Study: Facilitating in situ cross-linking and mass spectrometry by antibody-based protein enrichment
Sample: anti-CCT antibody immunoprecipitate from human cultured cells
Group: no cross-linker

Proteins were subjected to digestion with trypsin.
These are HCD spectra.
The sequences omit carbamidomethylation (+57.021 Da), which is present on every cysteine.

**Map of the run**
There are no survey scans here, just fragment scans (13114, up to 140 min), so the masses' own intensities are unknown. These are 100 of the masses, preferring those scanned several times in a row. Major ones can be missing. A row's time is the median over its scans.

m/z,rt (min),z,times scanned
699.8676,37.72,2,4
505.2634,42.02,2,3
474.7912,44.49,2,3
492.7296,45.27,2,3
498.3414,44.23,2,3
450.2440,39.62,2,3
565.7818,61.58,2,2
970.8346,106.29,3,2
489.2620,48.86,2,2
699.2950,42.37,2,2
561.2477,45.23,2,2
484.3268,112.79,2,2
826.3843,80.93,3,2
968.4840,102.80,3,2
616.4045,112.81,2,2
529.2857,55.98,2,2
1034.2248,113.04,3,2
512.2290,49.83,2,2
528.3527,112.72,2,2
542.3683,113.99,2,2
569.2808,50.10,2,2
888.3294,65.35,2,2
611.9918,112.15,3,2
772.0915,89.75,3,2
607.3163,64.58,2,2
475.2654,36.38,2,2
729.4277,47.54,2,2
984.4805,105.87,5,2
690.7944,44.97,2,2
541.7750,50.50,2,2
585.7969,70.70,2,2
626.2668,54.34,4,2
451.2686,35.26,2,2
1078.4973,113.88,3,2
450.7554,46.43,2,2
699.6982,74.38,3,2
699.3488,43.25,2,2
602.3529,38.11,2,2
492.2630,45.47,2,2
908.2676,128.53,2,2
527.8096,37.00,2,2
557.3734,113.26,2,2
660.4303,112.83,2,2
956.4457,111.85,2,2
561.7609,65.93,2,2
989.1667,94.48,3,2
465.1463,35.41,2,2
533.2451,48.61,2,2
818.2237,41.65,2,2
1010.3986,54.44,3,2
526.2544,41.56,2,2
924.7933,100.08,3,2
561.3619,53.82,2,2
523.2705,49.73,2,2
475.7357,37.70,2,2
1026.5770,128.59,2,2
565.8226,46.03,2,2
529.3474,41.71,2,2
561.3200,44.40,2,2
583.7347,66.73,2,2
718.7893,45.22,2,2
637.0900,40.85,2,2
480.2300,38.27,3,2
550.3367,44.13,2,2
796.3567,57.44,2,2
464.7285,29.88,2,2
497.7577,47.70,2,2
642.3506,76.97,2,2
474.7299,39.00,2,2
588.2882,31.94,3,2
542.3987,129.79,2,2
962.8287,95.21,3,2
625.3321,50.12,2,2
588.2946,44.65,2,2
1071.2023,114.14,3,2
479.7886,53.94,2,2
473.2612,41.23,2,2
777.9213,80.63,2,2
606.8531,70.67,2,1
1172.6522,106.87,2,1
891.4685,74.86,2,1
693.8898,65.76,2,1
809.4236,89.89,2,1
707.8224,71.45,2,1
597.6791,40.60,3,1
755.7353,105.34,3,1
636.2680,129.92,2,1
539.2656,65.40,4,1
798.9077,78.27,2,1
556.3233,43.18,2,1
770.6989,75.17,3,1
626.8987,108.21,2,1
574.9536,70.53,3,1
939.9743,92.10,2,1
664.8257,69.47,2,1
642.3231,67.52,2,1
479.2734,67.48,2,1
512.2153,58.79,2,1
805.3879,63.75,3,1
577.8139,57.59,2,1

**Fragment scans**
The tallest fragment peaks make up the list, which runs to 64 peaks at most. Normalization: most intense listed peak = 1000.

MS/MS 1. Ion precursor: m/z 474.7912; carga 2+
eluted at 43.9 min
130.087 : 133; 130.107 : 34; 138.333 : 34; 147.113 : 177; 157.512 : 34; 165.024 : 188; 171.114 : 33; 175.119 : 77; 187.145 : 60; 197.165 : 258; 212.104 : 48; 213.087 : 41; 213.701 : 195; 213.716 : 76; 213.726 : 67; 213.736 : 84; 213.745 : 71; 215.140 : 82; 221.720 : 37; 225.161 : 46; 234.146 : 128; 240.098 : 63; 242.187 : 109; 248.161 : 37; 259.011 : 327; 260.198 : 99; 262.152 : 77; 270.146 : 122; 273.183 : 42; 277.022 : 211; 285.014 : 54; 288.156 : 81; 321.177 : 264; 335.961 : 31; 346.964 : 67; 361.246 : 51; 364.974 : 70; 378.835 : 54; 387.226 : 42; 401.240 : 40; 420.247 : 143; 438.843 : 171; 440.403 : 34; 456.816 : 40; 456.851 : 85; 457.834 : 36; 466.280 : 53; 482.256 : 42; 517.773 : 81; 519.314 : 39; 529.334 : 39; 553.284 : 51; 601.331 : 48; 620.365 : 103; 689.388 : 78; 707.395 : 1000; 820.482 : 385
Assignments: 147.113 -> y1, 234.146 -> y2, 321.177 -> y3, 420.247 -> y4, 519.314 -> y5, 620.365 -> y6, 707.395 -> y7, 820.482 -> y8, 242.187 -> b2, 529.334 -> b5, 130.087 -> y1-17, 689.388 -> y7-18, 225.161 -> b2-17, 466.280 -> precursor-17^2, 270.146 -> internal STV-18, 288.156 -> internal STV, 387.226 -> internal STVV, 401.240 -> internal ISTV
Candidate sequences:
- KISTVVSSK (99%)

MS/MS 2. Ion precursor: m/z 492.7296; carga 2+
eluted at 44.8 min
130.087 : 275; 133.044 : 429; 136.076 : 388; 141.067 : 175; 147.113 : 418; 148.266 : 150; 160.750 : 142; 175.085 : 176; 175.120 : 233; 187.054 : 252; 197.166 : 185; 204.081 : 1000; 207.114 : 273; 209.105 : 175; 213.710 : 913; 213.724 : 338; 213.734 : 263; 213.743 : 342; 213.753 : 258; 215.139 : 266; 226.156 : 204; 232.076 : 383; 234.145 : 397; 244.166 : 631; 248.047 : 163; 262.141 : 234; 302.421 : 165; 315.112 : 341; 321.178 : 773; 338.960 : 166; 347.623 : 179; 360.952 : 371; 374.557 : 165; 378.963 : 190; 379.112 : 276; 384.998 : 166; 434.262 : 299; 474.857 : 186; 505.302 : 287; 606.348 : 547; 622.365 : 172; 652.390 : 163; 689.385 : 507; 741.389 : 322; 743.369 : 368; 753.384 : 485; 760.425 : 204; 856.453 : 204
Assignments: 147.113 -> y1, 234.145 -> y2, 321.178 -> y3, 434.262 -> y4, 505.302 -> y5, 606.348 -> y6, 753.384 -> y7, 232.076 -> b2, 379.112 -> b3, 130.087 -> y1-17, 689.385 -> y7-64, 760.425 -> y8-64, 315.112 -> b3-64, 133.044 -> a1, 204.081 -> a2
Candidate sequences:
- CAM(+15.99)TALSSK (99%)

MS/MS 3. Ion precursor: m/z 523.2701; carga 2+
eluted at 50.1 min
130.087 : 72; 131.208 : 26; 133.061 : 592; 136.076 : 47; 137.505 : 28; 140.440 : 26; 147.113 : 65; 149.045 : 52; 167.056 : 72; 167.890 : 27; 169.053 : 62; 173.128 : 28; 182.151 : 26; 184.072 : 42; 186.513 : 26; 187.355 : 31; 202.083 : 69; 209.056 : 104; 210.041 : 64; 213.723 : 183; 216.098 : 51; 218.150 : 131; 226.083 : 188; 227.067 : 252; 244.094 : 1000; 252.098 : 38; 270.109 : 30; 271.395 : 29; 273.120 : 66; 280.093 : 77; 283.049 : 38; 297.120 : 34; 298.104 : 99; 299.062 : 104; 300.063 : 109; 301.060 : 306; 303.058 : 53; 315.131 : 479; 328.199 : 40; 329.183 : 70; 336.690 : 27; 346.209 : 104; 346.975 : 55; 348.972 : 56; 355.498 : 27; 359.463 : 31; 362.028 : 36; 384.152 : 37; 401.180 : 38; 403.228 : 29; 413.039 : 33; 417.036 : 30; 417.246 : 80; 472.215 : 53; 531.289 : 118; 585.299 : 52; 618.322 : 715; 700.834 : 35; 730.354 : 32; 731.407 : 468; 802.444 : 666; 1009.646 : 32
Assignments: 147.113 -> y1, 218.150 -> y2, 346.209 -> y3, 417.246 -> y4, 531.289 -> y5, 618.322 -> y6, 731.407 -> y7, 802.444 -> y8, 244.094 -> b2, 315.131 -> b3, 130.087 -> y1-17, 328.199 -> y3-18, 329.183 -> y3-17, 226.083 -> b2-18, 227.067 -> b2-17, 297.120 -> b3-18, 298.104 -> b3-17, 216.098 -> a2, 184.072 -> internal SN-18, 202.083 -> internal SN, 273.120 -> internal SNA, 401.180 -> internal SNAQ
Candidate sequences:
- DQALSNAQAK (99%)

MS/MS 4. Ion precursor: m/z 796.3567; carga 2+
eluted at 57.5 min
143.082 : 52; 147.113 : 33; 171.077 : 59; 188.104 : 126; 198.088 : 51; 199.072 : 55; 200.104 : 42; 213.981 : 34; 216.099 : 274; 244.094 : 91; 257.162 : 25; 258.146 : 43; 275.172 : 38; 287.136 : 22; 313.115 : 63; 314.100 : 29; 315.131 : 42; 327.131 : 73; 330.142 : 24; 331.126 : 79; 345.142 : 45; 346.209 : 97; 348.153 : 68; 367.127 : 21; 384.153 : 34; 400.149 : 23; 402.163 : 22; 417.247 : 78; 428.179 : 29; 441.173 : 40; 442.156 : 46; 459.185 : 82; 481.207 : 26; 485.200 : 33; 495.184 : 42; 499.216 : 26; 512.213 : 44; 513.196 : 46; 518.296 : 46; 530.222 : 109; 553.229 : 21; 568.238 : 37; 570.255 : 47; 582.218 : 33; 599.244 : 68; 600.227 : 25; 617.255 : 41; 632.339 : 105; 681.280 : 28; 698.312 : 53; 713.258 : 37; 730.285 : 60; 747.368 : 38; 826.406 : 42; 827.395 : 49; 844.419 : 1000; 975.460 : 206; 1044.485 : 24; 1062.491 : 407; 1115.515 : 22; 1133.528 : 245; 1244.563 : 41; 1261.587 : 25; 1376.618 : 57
Assignments: 147.113 -> y1, 275.172 -> y2, 346.209 -> y3, 417.247 -> y4, 518.296 -> y5, 632.339 -> y6, 747.368 -> y7, 844.419 -> y8, 975.460 -> y9, 1062.491 -> y10, 1133.528 -> y11, 1261.587 -> y12, 1376.618 -> y13, 216.099 -> b2, 331.126 -> b3, 459.185 -> b4, 530.222 -> b5, 617.255 -> b6, 257.162 -> y2-18, 258.146 -> y2-17, 826.406 -> y8-18, 827.395 -> y8-17, 1044.485 -> y10-18, 1115.515 -> y11-18, 1244.563 -> y12-17, 198.088 -> b2-18, 199.072 -> b2-17, 313.115 -> b3-18, 314.100 -> b3-17, 441.173 -> b4-18, 442.156 -> b4-17, 512.213 -> b5-18, 513.196 -> b5-17, 599.244 -> b6-18, 600.227 -> b6-17, 730.285 -> b7-18, 188.104 -> a2, 143.082 -> internal AA, 200.104 -> internal QA, 244.094 -> internal DQ, 287.136 -> internal QAS, 315.131 -> internal DQA, 327.131 -> internal PDN, 345.142 -> internal TDQ, 402.163 -> internal DQAS, 428.179 -> internal PDNT, 499.216 -> internal PDNTA, 570.255 -> internal PDNTAA
Candidate sequences:
- NTDQASMPDNTAAQK (99%)

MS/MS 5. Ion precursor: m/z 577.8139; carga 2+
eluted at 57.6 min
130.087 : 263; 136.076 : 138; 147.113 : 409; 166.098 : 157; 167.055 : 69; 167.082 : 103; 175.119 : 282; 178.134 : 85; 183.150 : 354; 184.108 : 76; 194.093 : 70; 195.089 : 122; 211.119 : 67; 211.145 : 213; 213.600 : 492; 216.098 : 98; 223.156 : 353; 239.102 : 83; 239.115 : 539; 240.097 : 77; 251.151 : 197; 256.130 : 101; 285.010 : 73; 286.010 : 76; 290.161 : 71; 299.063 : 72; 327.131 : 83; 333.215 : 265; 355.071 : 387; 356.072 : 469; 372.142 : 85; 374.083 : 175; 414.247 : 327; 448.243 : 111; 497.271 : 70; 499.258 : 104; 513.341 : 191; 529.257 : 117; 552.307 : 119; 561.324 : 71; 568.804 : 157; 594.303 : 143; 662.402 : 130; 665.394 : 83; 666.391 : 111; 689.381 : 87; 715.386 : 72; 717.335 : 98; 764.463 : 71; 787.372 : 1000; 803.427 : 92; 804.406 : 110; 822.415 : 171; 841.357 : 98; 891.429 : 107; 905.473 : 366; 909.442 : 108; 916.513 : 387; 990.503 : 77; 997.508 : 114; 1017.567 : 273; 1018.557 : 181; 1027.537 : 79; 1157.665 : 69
Assignments: 147.113 -> y1, 333.215 -> y3, 448.243 -> y4, 561.324 -> y5, 689.381 -> y6, 803.427 -> y7, 916.513 -> y8, 1017.567 -> y9, 239.115 -> b2, 594.303 -> b5, 822.415 -> b7, 909.442 -> b8, 130.087 -> y1-17, 804.406 -> b7-18, 891.429 -> b8-18, 990.503 -> b9-18, 211.119 -> a2, 568.804 -> precursor-18^2
Candidate sequences:
- HTLNQIDSVK (99%)

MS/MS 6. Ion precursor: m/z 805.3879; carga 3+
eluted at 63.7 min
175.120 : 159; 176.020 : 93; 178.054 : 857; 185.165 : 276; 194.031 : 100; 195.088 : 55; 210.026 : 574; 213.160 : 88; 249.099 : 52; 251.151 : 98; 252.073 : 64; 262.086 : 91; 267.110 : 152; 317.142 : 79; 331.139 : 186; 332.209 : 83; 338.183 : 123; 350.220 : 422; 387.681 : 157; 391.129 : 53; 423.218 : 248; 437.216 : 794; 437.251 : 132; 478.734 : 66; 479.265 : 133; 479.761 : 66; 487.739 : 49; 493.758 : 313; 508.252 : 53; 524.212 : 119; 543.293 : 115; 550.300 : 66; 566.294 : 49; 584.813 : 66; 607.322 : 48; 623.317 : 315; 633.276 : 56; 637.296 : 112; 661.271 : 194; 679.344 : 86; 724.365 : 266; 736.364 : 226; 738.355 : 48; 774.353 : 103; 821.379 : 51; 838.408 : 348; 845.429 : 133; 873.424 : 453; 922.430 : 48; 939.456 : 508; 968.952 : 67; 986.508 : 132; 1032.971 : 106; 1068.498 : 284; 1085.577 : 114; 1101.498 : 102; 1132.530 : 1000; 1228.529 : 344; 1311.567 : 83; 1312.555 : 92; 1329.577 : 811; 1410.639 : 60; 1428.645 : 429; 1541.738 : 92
Assignments: 175.120 -> y1, 338.183 -> y2, 437.251 -> y3, 566.294 -> y4, 623.317 -> y5, 724.365 -> y6, 838.408 -> y7, 939.456 -> y8, 1068.498 -> y9, 1228.529 -> y10, 1329.577 -> y11, 1428.645 -> y12, 1541.738 -> y13, 1032.971 -> y18^2, 1101.498 -> y19^2, 213.160 -> b2, 350.220 -> b3, 479.265 -> b4, 550.300 -> b5, 679.344 -> b6, 736.364 -> b7, 873.424 -> b8, 437.216 -> b8^2, 986.508 -> b9, 493.758 -> b9^2, 1085.577 -> b10, 543.293 -> b10^2, 738.355 -> b13^2, 821.379 -> y7-17, 922.430 -> y8-17, 1311.567 -> y11-18, 1312.555 -> y11-17, 1410.639 -> y12-18, 332.209 -> b3-18, 584.813 -> b11-18^2, 185.165 -> a2, 845.429 -> a8, 195.088 -> internal GH, 249.099 -> internal HE-18, 251.151 -> internal LH, 262.086 -> internal TC, 267.110 -> internal HE, 391.129 -> internal TCE
Candidate sequences:
- VLHEAEGHIVTCETNTGEVYR (99%)

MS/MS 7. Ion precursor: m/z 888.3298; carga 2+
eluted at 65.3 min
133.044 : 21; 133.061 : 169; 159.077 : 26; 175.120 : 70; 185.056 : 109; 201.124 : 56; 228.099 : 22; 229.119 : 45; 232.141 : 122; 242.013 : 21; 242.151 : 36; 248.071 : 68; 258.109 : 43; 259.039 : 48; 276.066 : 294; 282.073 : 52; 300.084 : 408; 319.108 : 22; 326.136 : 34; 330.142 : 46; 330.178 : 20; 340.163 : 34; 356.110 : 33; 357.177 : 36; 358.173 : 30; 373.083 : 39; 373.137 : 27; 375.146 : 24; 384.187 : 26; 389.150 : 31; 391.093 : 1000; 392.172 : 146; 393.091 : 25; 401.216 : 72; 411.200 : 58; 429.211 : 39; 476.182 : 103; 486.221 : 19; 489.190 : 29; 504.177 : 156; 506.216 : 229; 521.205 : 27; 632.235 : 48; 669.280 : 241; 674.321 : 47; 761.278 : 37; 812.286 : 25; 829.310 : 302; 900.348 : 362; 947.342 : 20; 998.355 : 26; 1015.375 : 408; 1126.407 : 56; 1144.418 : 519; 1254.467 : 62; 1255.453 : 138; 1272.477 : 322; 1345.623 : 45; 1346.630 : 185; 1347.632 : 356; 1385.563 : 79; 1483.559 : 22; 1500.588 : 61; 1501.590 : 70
Assignments: 175.120 -> y1, 232.141 -> y2, 392.172 -> y3, 506.216 -> y4, 669.280 -> y5, 829.310 -> y6, 900.348 -> y7, 1015.375 -> y8, 1144.418 -> y9, 1272.477 -> y10, 1385.563 -> y11, 1500.588 -> y12, 276.066 -> b2, 391.093 -> b3, 504.177 -> b4, 632.235 -> b5, 761.278 -> b6, 947.342 -> b8, 375.146 -> y3-17, 489.190 -> y4-17, 812.286 -> y6-17, 998.355 -> y8-17, 1126.407 -> y9-18, 1254.467 -> y10-18, 1255.453 -> y10-17, 1483.559 -> y12-17, 373.083 -> b3-18, 248.071 -> a2, 476.182 -> a4, 201.124 -> internal DL-28, 229.119 -> internal DL, 242.151 -> internal LQ, 258.109 -> internal QE, 357.177 -> internal DLQ, 373.137 -> internal QED, 389.150 -> internal CDL, 486.221 -> internal DLQE, 133.044 -> imm C(cam), 1501.590 -> y12 13C
Candidate sequences:
- DCDLQEDACYNCGR (99%)

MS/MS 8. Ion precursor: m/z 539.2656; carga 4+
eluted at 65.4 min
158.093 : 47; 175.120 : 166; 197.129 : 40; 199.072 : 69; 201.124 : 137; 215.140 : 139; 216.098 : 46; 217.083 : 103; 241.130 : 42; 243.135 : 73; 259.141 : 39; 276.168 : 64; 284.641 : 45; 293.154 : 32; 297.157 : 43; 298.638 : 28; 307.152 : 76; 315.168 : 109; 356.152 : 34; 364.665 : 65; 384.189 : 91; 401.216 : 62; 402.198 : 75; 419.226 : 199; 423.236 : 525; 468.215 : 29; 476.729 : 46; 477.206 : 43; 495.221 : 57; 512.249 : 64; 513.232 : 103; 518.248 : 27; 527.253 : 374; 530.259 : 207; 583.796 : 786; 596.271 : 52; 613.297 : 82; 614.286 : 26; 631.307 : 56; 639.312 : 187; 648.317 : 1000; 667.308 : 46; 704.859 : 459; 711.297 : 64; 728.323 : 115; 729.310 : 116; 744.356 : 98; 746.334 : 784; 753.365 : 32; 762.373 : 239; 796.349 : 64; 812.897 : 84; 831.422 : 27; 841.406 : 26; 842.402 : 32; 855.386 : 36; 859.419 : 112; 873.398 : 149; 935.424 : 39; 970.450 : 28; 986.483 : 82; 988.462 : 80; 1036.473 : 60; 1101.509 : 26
Assignments: 175.120 -> y1, 276.168 -> y2, 423.236 -> y3, 667.308 -> y5, 796.349 -> y6, 476.729 -> y7^2, 527.253 -> y8^2, 583.796 -> y9^2, 648.317 -> y10^2, 704.859 -> y11^2, 762.373 -> y12^2, 812.897 -> y13^2, 315.168 -> b3, 402.198 -> b4, 530.259 -> b5, 631.307 -> b6, 746.334 -> b7, 859.419 -> b8, 988.462 -> b9, 158.093 -> y1-17, 259.141 -> y2-17, 935.424 -> y7-17, 468.215 -> y7-17^2, 1036.473 -> y8-17, 518.248 -> y8-18^2, 639.312 -> y10-18^2, 753.365 -> y12-18^2, 297.157 -> b3-18, 384.189 -> b4-18, 512.249 -> b5-18, 513.232 -> b5-17, 613.297 -> b6-18, 307.152 -> b6-18^2, 728.323 -> b7-18, 729.310 -> b7-17, 364.665 -> b7-18^2, 841.406 -> b8-18, 970.450 -> b9-18, 831.422 -> a8, 197.129 -> internal IT-18, 199.072 -> internal ES-18, 215.140 -> internal IT, 216.098 -> internal SQ, 217.083 -> internal ES, 243.135 -> internal IE
Candidate sequences:
- KGESQTDIEITREEDFTR (99%)

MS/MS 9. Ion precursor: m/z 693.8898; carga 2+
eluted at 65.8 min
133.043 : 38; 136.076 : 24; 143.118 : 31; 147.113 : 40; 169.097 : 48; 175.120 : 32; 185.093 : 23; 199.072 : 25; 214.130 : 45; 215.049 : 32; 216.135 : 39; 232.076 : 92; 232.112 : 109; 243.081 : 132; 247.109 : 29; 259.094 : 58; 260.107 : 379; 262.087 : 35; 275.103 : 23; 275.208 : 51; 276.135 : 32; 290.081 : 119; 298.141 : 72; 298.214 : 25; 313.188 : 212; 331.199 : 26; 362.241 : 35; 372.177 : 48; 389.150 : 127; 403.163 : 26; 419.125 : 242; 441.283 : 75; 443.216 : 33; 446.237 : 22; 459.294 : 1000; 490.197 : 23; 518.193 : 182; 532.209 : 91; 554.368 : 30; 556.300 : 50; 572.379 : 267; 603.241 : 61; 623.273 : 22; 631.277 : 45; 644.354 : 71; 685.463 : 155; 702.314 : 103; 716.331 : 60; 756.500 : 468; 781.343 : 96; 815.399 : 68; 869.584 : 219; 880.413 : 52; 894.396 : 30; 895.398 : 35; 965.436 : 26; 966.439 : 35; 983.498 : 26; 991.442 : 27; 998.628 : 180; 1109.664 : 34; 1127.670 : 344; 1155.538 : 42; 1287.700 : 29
Assignments: 147.113 -> y1, 275.208 -> y2, 362.241 -> y3, 459.294 -> y4, 572.379 -> y5, 685.463 -> y6, 756.500 -> y7, 869.584 -> y8, 998.628 -> y9, 1127.670 -> y10, 1287.700 -> y11, 644.354 -> y11^2, 260.107 -> b2, 389.150 -> b3, 518.193 -> b4, 631.277 -> b5, 702.314 -> b6, 815.399 -> b7, 441.283 -> y4-18, 554.368 -> y5-18, 1109.664 -> y10-18, 232.112 -> a2, 490.197 -> a4, 185.093 -> internal PS, 216.135 -> internal SK, 259.094 -> internal EE, 262.087 -> internal CE-28, 290.081 -> internal CE, 298.214 -> internal IAI, 313.188 -> internal PSK, 372.177 -> internal EEI, 419.125 -> internal CEE, 443.216 -> internal EEIA, 532.209 -> internal CEEI, 133.043 -> imm C(cam)
Candidate sequences:
- VCEEIAIIPSKK (99%)

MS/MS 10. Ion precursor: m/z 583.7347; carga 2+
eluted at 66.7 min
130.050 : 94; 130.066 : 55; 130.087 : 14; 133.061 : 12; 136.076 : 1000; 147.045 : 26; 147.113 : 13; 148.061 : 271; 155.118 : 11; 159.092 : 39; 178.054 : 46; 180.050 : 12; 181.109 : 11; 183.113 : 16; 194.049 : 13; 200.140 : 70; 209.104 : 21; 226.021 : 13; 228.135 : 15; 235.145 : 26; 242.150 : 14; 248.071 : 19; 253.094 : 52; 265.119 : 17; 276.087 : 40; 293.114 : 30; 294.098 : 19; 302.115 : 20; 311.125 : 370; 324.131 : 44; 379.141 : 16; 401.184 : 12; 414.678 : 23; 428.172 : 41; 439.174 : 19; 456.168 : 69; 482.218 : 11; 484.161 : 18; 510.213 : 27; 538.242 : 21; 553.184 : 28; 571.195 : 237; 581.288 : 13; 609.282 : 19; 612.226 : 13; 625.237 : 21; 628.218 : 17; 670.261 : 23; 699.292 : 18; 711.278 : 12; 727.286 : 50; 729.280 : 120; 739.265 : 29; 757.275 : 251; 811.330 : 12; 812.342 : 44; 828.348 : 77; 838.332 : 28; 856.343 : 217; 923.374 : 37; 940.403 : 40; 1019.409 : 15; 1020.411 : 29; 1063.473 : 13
Assignments: 148.061 -> y1, 311.125 -> y2, 248.071 -> b2, 456.168 -> b4, 571.195 -> b5, 757.275 -> b6, 379.141 -> b6^2, 856.343 -> b7, 1019.409 -> b8, 510.213 -> b8^2, 130.050 -> y1-18, 293.114 -> y2-18, 553.184 -> b5-18, 739.265 -> b6-18, 838.332 -> b7-18, 428.172 -> a4, 729.280 -> a6, 828.348 -> a7, 181.109 -> internal AH-28, 209.104 -> internal AH, 253.094 -> internal HD, 302.115 -> internal DW, 324.131 -> internal AHD, 401.184 -> internal DWV, 439.174 -> internal HDW, 484.161 -> internal CAHD, 538.242 -> internal HDWV, 136.076 -> imm Y, 159.092 -> imm W
Candidate sequences:
- SCAHDWVYE (99%)

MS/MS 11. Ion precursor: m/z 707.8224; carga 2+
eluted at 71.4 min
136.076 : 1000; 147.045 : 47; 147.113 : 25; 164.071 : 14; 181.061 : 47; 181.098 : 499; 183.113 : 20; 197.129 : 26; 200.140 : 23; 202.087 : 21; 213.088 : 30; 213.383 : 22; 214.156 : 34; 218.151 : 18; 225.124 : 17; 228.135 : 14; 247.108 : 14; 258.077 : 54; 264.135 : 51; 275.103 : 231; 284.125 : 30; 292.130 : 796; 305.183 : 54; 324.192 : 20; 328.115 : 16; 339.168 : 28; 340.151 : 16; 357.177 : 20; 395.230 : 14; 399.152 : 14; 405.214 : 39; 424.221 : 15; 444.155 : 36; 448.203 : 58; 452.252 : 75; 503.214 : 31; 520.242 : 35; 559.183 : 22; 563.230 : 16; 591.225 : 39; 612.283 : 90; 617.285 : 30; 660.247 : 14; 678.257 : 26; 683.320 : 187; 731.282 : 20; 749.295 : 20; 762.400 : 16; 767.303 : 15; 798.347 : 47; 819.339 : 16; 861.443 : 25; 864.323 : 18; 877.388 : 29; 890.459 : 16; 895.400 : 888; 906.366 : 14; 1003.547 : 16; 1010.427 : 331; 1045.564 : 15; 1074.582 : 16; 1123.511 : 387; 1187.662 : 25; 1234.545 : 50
Assignments: 147.113 -> y1, 218.151 -> y2, 305.183 -> y3, 452.252 -> y4, 612.283 -> y5, 683.320 -> y6, 798.347 -> y7, 895.400 -> y8, 448.203 -> y8^2, 1010.427 -> y9, 1123.511 -> y10, 292.130 -> b2, 405.214 -> b3, 520.242 -> b4, 200.140 -> y2-18, 877.388 -> y8-18, 1234.545 -> y11-17, 275.103 -> b2-17, 503.214 -> b4-17, 264.135 -> a2, 213.088 -> internal DP, 284.125 -> internal PDA, 328.115 -> internal DPD, 357.177 -> internal QID, 399.152 -> internal DPDA, 444.155 -> internal PDAC, 591.225 -> internal PDACF, 678.257 -> internal PDACFS, 136.076 -> imm Y
Candidate sequences:
- YQIDPDACFSAK (99%)

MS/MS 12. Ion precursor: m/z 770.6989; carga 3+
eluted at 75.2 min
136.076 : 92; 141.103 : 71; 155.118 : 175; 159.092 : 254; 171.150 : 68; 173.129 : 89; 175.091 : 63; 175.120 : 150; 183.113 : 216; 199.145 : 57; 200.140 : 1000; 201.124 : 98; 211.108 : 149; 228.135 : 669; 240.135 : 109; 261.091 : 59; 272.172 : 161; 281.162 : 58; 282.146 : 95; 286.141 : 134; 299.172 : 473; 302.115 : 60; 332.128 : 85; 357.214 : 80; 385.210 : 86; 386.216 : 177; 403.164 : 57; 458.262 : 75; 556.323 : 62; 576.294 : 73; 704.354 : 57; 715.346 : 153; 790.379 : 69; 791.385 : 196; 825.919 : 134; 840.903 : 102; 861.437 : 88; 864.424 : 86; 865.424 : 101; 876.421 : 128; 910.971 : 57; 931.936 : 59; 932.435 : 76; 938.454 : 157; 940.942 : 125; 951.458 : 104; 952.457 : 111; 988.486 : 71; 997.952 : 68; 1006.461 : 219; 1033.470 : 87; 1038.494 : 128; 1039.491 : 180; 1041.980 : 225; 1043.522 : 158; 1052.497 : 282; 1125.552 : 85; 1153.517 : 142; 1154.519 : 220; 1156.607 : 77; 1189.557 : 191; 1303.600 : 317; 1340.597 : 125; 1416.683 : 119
Assignments: 175.120 -> y1, 576.294 -> y4, 704.354 -> y5, 791.385 -> y6, 938.454 -> y7, 1052.497 -> y8, 1189.557 -> y9, 1303.600 -> y10, 1416.683 -> y11, 790.379 -> y12^2, 840.903 -> y13^2, 876.421 -> y14^2, 940.942 -> y15^2, 1006.461 -> y16^2, 1041.980 -> y17^2, 228.135 -> b2, 299.172 -> b3, 931.936 -> b16^2, 932.435 -> y15-17^2, 997.952 -> y16-17^2, 1033.470 -> y17-17^2, 211.108 -> b2-17, 281.162 -> b3-18, 282.146 -> b3-17, 200.140 -> a2, 261.091 -> internal ME, 332.128 -> internal AME, 403.164 -> internal AMEA, 136.076 -> imm Y
Candidate sequences:
- NLAMEATYINHNFSQQCLR (99%)

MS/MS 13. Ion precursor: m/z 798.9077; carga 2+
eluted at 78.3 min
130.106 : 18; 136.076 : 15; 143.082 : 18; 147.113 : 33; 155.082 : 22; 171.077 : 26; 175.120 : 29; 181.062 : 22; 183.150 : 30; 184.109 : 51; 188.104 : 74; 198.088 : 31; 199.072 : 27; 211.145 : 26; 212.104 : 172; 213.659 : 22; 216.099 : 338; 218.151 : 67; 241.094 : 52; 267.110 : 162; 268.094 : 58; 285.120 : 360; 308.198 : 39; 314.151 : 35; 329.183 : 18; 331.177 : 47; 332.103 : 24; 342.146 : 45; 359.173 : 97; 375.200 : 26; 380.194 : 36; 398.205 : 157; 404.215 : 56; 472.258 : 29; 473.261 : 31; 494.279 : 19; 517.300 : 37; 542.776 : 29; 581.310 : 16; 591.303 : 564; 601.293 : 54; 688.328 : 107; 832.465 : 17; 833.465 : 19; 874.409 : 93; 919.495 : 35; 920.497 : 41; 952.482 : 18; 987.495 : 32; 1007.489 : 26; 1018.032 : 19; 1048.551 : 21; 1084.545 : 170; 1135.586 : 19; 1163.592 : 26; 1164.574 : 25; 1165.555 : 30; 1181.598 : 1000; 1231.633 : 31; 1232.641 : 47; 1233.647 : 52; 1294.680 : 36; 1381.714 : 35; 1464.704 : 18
Assignments: 175.120 -> y1, 375.200 -> y3, 601.293 -> y5, 688.328 -> y6, 874.409 -> y7, 987.495 -> y8, 1084.545 -> y9, 542.776 -> y9^2, 1181.598 -> y10, 591.303 -> y10^2, 1294.680 -> y11, 1381.714 -> y12, 216.099 -> b2, 1163.592 -> y10-18, 1164.574 -> y10-17, 198.088 -> b2-18, 199.072 -> b2-17, 285.120 -> b3-18, 398.205 -> b4-18, 188.104 -> a2, 183.150 -> internal LP-28, 211.145 -> internal LP, 308.198 -> internal LPP, 494.279 -> internal PPLW, 581.310 -> internal PPLWS
Candidate sequences:
- NTSLPPLWSPEAER (99%)

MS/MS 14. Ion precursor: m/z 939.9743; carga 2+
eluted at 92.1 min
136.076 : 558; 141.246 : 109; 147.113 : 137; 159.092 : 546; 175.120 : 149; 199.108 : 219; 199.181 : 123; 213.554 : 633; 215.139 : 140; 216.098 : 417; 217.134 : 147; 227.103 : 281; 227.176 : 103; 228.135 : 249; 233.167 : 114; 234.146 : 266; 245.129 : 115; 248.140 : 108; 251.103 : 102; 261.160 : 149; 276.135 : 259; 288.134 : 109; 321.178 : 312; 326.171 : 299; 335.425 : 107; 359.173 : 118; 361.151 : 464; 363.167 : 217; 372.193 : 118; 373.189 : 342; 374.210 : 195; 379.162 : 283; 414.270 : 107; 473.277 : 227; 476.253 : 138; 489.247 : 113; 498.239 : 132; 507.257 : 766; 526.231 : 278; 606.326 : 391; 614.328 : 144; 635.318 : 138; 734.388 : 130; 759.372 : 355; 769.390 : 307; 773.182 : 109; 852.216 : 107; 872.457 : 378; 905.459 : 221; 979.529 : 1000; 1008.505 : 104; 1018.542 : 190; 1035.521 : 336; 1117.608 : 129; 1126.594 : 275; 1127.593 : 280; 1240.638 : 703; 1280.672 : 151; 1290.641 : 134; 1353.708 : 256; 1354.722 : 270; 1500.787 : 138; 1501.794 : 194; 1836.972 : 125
Assignments: 147.113 -> y1, 234.146 -> y2, 321.178 -> y3, 507.257 -> y4, 606.326 -> y5, 769.390 -> y6, 979.529 -> y8, 1126.594 -> y9, 1240.638 -> y10, 1500.787 -> y12, 251.103 -> b2, 379.162 -> b3, 526.231 -> b4, 489.247 -> y4-18, 361.151 -> b3-18, 498.239 -> a4, 216.098 -> internal SQ, 217.134 -> internal FP-28, 228.135 -> internal IN, 233.167 -> internal FI-28, 245.129 -> internal FP, 248.140 -> internal QF-28, 261.160 -> internal FI, 276.135 -> internal QF, 359.173 -> internal NFP, 363.167 -> internal SQF, 373.189 -> internal VWS, 374.210 -> internal PIY, 473.277 -> internal PIYV, 476.253 -> internal SQFI, 136.076 -> imm Y, 159.092 -> imm W, 1127.593 -> y9 13C, 1501.794 -> y12 13C
Candidate sequences:
- YSQFINFPIYVWSSK (99%)

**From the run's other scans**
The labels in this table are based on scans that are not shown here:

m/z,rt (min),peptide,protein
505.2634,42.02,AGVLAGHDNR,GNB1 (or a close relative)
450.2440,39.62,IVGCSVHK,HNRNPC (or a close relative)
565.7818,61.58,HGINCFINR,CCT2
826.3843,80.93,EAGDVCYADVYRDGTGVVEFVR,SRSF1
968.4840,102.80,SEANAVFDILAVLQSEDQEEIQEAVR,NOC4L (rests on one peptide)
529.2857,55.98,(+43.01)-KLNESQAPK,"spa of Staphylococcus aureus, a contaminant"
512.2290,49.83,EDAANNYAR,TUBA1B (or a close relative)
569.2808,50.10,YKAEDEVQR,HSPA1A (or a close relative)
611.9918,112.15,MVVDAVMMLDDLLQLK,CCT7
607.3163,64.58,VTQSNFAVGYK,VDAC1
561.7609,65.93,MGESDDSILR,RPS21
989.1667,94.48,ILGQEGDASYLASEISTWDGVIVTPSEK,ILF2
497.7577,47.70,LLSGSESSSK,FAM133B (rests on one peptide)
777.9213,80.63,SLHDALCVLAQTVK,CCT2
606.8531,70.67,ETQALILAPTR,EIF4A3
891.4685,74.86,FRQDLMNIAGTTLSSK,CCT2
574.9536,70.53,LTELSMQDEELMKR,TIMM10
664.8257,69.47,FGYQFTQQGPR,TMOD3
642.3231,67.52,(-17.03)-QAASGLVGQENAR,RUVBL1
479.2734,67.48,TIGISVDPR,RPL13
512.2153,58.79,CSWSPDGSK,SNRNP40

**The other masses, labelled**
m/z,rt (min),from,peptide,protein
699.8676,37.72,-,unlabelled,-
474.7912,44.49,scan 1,KISTVVSSK,SRP14
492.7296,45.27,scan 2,CAM(+15.99)TALSSK,CCT7
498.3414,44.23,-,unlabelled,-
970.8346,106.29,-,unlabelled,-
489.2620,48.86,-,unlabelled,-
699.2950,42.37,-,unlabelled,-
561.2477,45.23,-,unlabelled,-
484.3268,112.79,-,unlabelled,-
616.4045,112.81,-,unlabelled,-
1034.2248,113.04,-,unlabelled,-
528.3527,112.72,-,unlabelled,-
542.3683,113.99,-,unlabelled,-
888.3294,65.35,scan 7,DCDLQEDACYNCGR,CNBP
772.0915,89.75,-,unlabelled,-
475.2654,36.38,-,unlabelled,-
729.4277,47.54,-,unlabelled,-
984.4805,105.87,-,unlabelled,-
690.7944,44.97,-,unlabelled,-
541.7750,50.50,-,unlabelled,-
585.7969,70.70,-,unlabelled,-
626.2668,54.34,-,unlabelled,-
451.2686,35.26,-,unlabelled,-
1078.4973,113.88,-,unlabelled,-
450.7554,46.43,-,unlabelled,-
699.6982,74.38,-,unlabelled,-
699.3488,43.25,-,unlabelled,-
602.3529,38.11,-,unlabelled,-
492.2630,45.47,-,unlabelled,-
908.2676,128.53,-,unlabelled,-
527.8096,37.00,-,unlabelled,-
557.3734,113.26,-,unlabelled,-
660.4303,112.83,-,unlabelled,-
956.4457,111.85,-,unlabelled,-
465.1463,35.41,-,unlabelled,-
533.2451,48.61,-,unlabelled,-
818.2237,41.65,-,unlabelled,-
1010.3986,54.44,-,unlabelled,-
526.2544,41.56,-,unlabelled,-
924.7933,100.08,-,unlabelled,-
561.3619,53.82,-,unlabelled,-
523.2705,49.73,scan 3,DQALSNAQAK,AMOT
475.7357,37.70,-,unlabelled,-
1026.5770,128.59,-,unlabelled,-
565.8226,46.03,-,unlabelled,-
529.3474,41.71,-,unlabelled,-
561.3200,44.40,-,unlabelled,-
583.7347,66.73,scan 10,SCAHDWVYE,NME2 (or a close relative)
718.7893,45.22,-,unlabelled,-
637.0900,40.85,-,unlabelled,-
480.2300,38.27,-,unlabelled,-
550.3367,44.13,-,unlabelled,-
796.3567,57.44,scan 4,NTDQASMPDNTAAQK,MYH9 (or a close relative)
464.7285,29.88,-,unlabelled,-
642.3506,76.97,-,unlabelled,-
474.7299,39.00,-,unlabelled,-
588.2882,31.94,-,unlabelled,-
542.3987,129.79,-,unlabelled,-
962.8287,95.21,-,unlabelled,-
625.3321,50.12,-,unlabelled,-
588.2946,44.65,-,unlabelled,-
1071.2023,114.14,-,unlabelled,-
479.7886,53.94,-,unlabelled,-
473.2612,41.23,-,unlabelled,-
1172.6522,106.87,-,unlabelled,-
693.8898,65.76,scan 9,VCEEIAIIPSKK,RPS17
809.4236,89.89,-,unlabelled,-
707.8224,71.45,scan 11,YQIDPDACFSAK,VDAC1
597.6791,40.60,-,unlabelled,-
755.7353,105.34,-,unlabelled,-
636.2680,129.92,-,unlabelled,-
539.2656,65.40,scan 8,KGESQTDIEITREEDFTR,CCT3
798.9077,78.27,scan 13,NTSLPPLWSPEAER,NUP153
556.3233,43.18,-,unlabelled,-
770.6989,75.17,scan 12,NLAMEATYINHNFSQQCLR,EIF3D
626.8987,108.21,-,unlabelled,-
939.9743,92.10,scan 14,YSQFINFPIYVWSSK,HSP90B1
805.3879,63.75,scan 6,VLHEAEGHIVTCETNTGEVYR,SNRPD3
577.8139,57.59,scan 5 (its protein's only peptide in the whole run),HTLNQIDSVK,"AHSG of Bos taurus, a contaminant (rests on one peptide)"

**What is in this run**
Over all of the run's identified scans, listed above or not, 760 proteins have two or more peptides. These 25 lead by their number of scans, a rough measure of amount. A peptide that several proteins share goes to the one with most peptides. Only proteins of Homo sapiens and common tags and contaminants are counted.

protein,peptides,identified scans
"T-complex protein 1 subunit beta (CCT2, P78371)",49,202
"Actin, cytoplasmic 2 (ACTG1, P63261)",40,196
"T-complex protein 1 subunit epsilon (CCT5, P48643)",52,135
"T-complex protein 1 subunit gamma (CCT3, P49368)",48,133
"T-complex protein 1 subunit eta (CCT7, Q99832)",46,127
"T-complex protein 1 subunit alpha (TCP1, P17987)",37,111
"T-complex protein 1 subunit theta (CCT8, P50990)",48,110
"T-complex protein 1 subunit zeta (CCT6A, P40227)",42,102
"T-complex protein 1 subunit delta (CCT4, P50991)",34,101
"Tubulin beta chain (TUBB, P07437)",31,74
"Keratin, type II cytoskeletal 1 (KRT1, P04264), a common contaminant",42,62
"Keratin, type I cytoskeletal 10 (KRT10, P13645), a common contaminant",36,59
"Immunoglobulin G-binding protein A (spa, P38507, Staphylococcus aureus), a common contaminant",20,59
"Vimentin (VIM, P08670)",41,56
"Filamin-A (FLNA, P21333)",48,48
"Tubulin alpha-1B chain (TUBA1B, P68363) (or a close relative)",27,48
"Keratin, type I cytoskeletal 9 (KRT9, P35527), a common contaminant",33,45
"Myosin-9 (MYH9, P35579)",42,43
"Angiomotin (AMOT, Q4VCS5)",37,42
"Keratin, type II cytoskeletal 2 epidermal (KRT2, P35908), a common contaminant",31,38
"Myosin-10 (MYH10, P35580)",34,37
"ATP-dependent RNA helicase A (DHX9, Q08211)",33,36
"Clathrin heavy chain 1 (CLTC, Q00610)",33,36
"Heat shock cognate 71 kDa protein (HSPA8, P11142)",26,35
"Alpha-actinin-4 (ACTN4, O43707)",32,34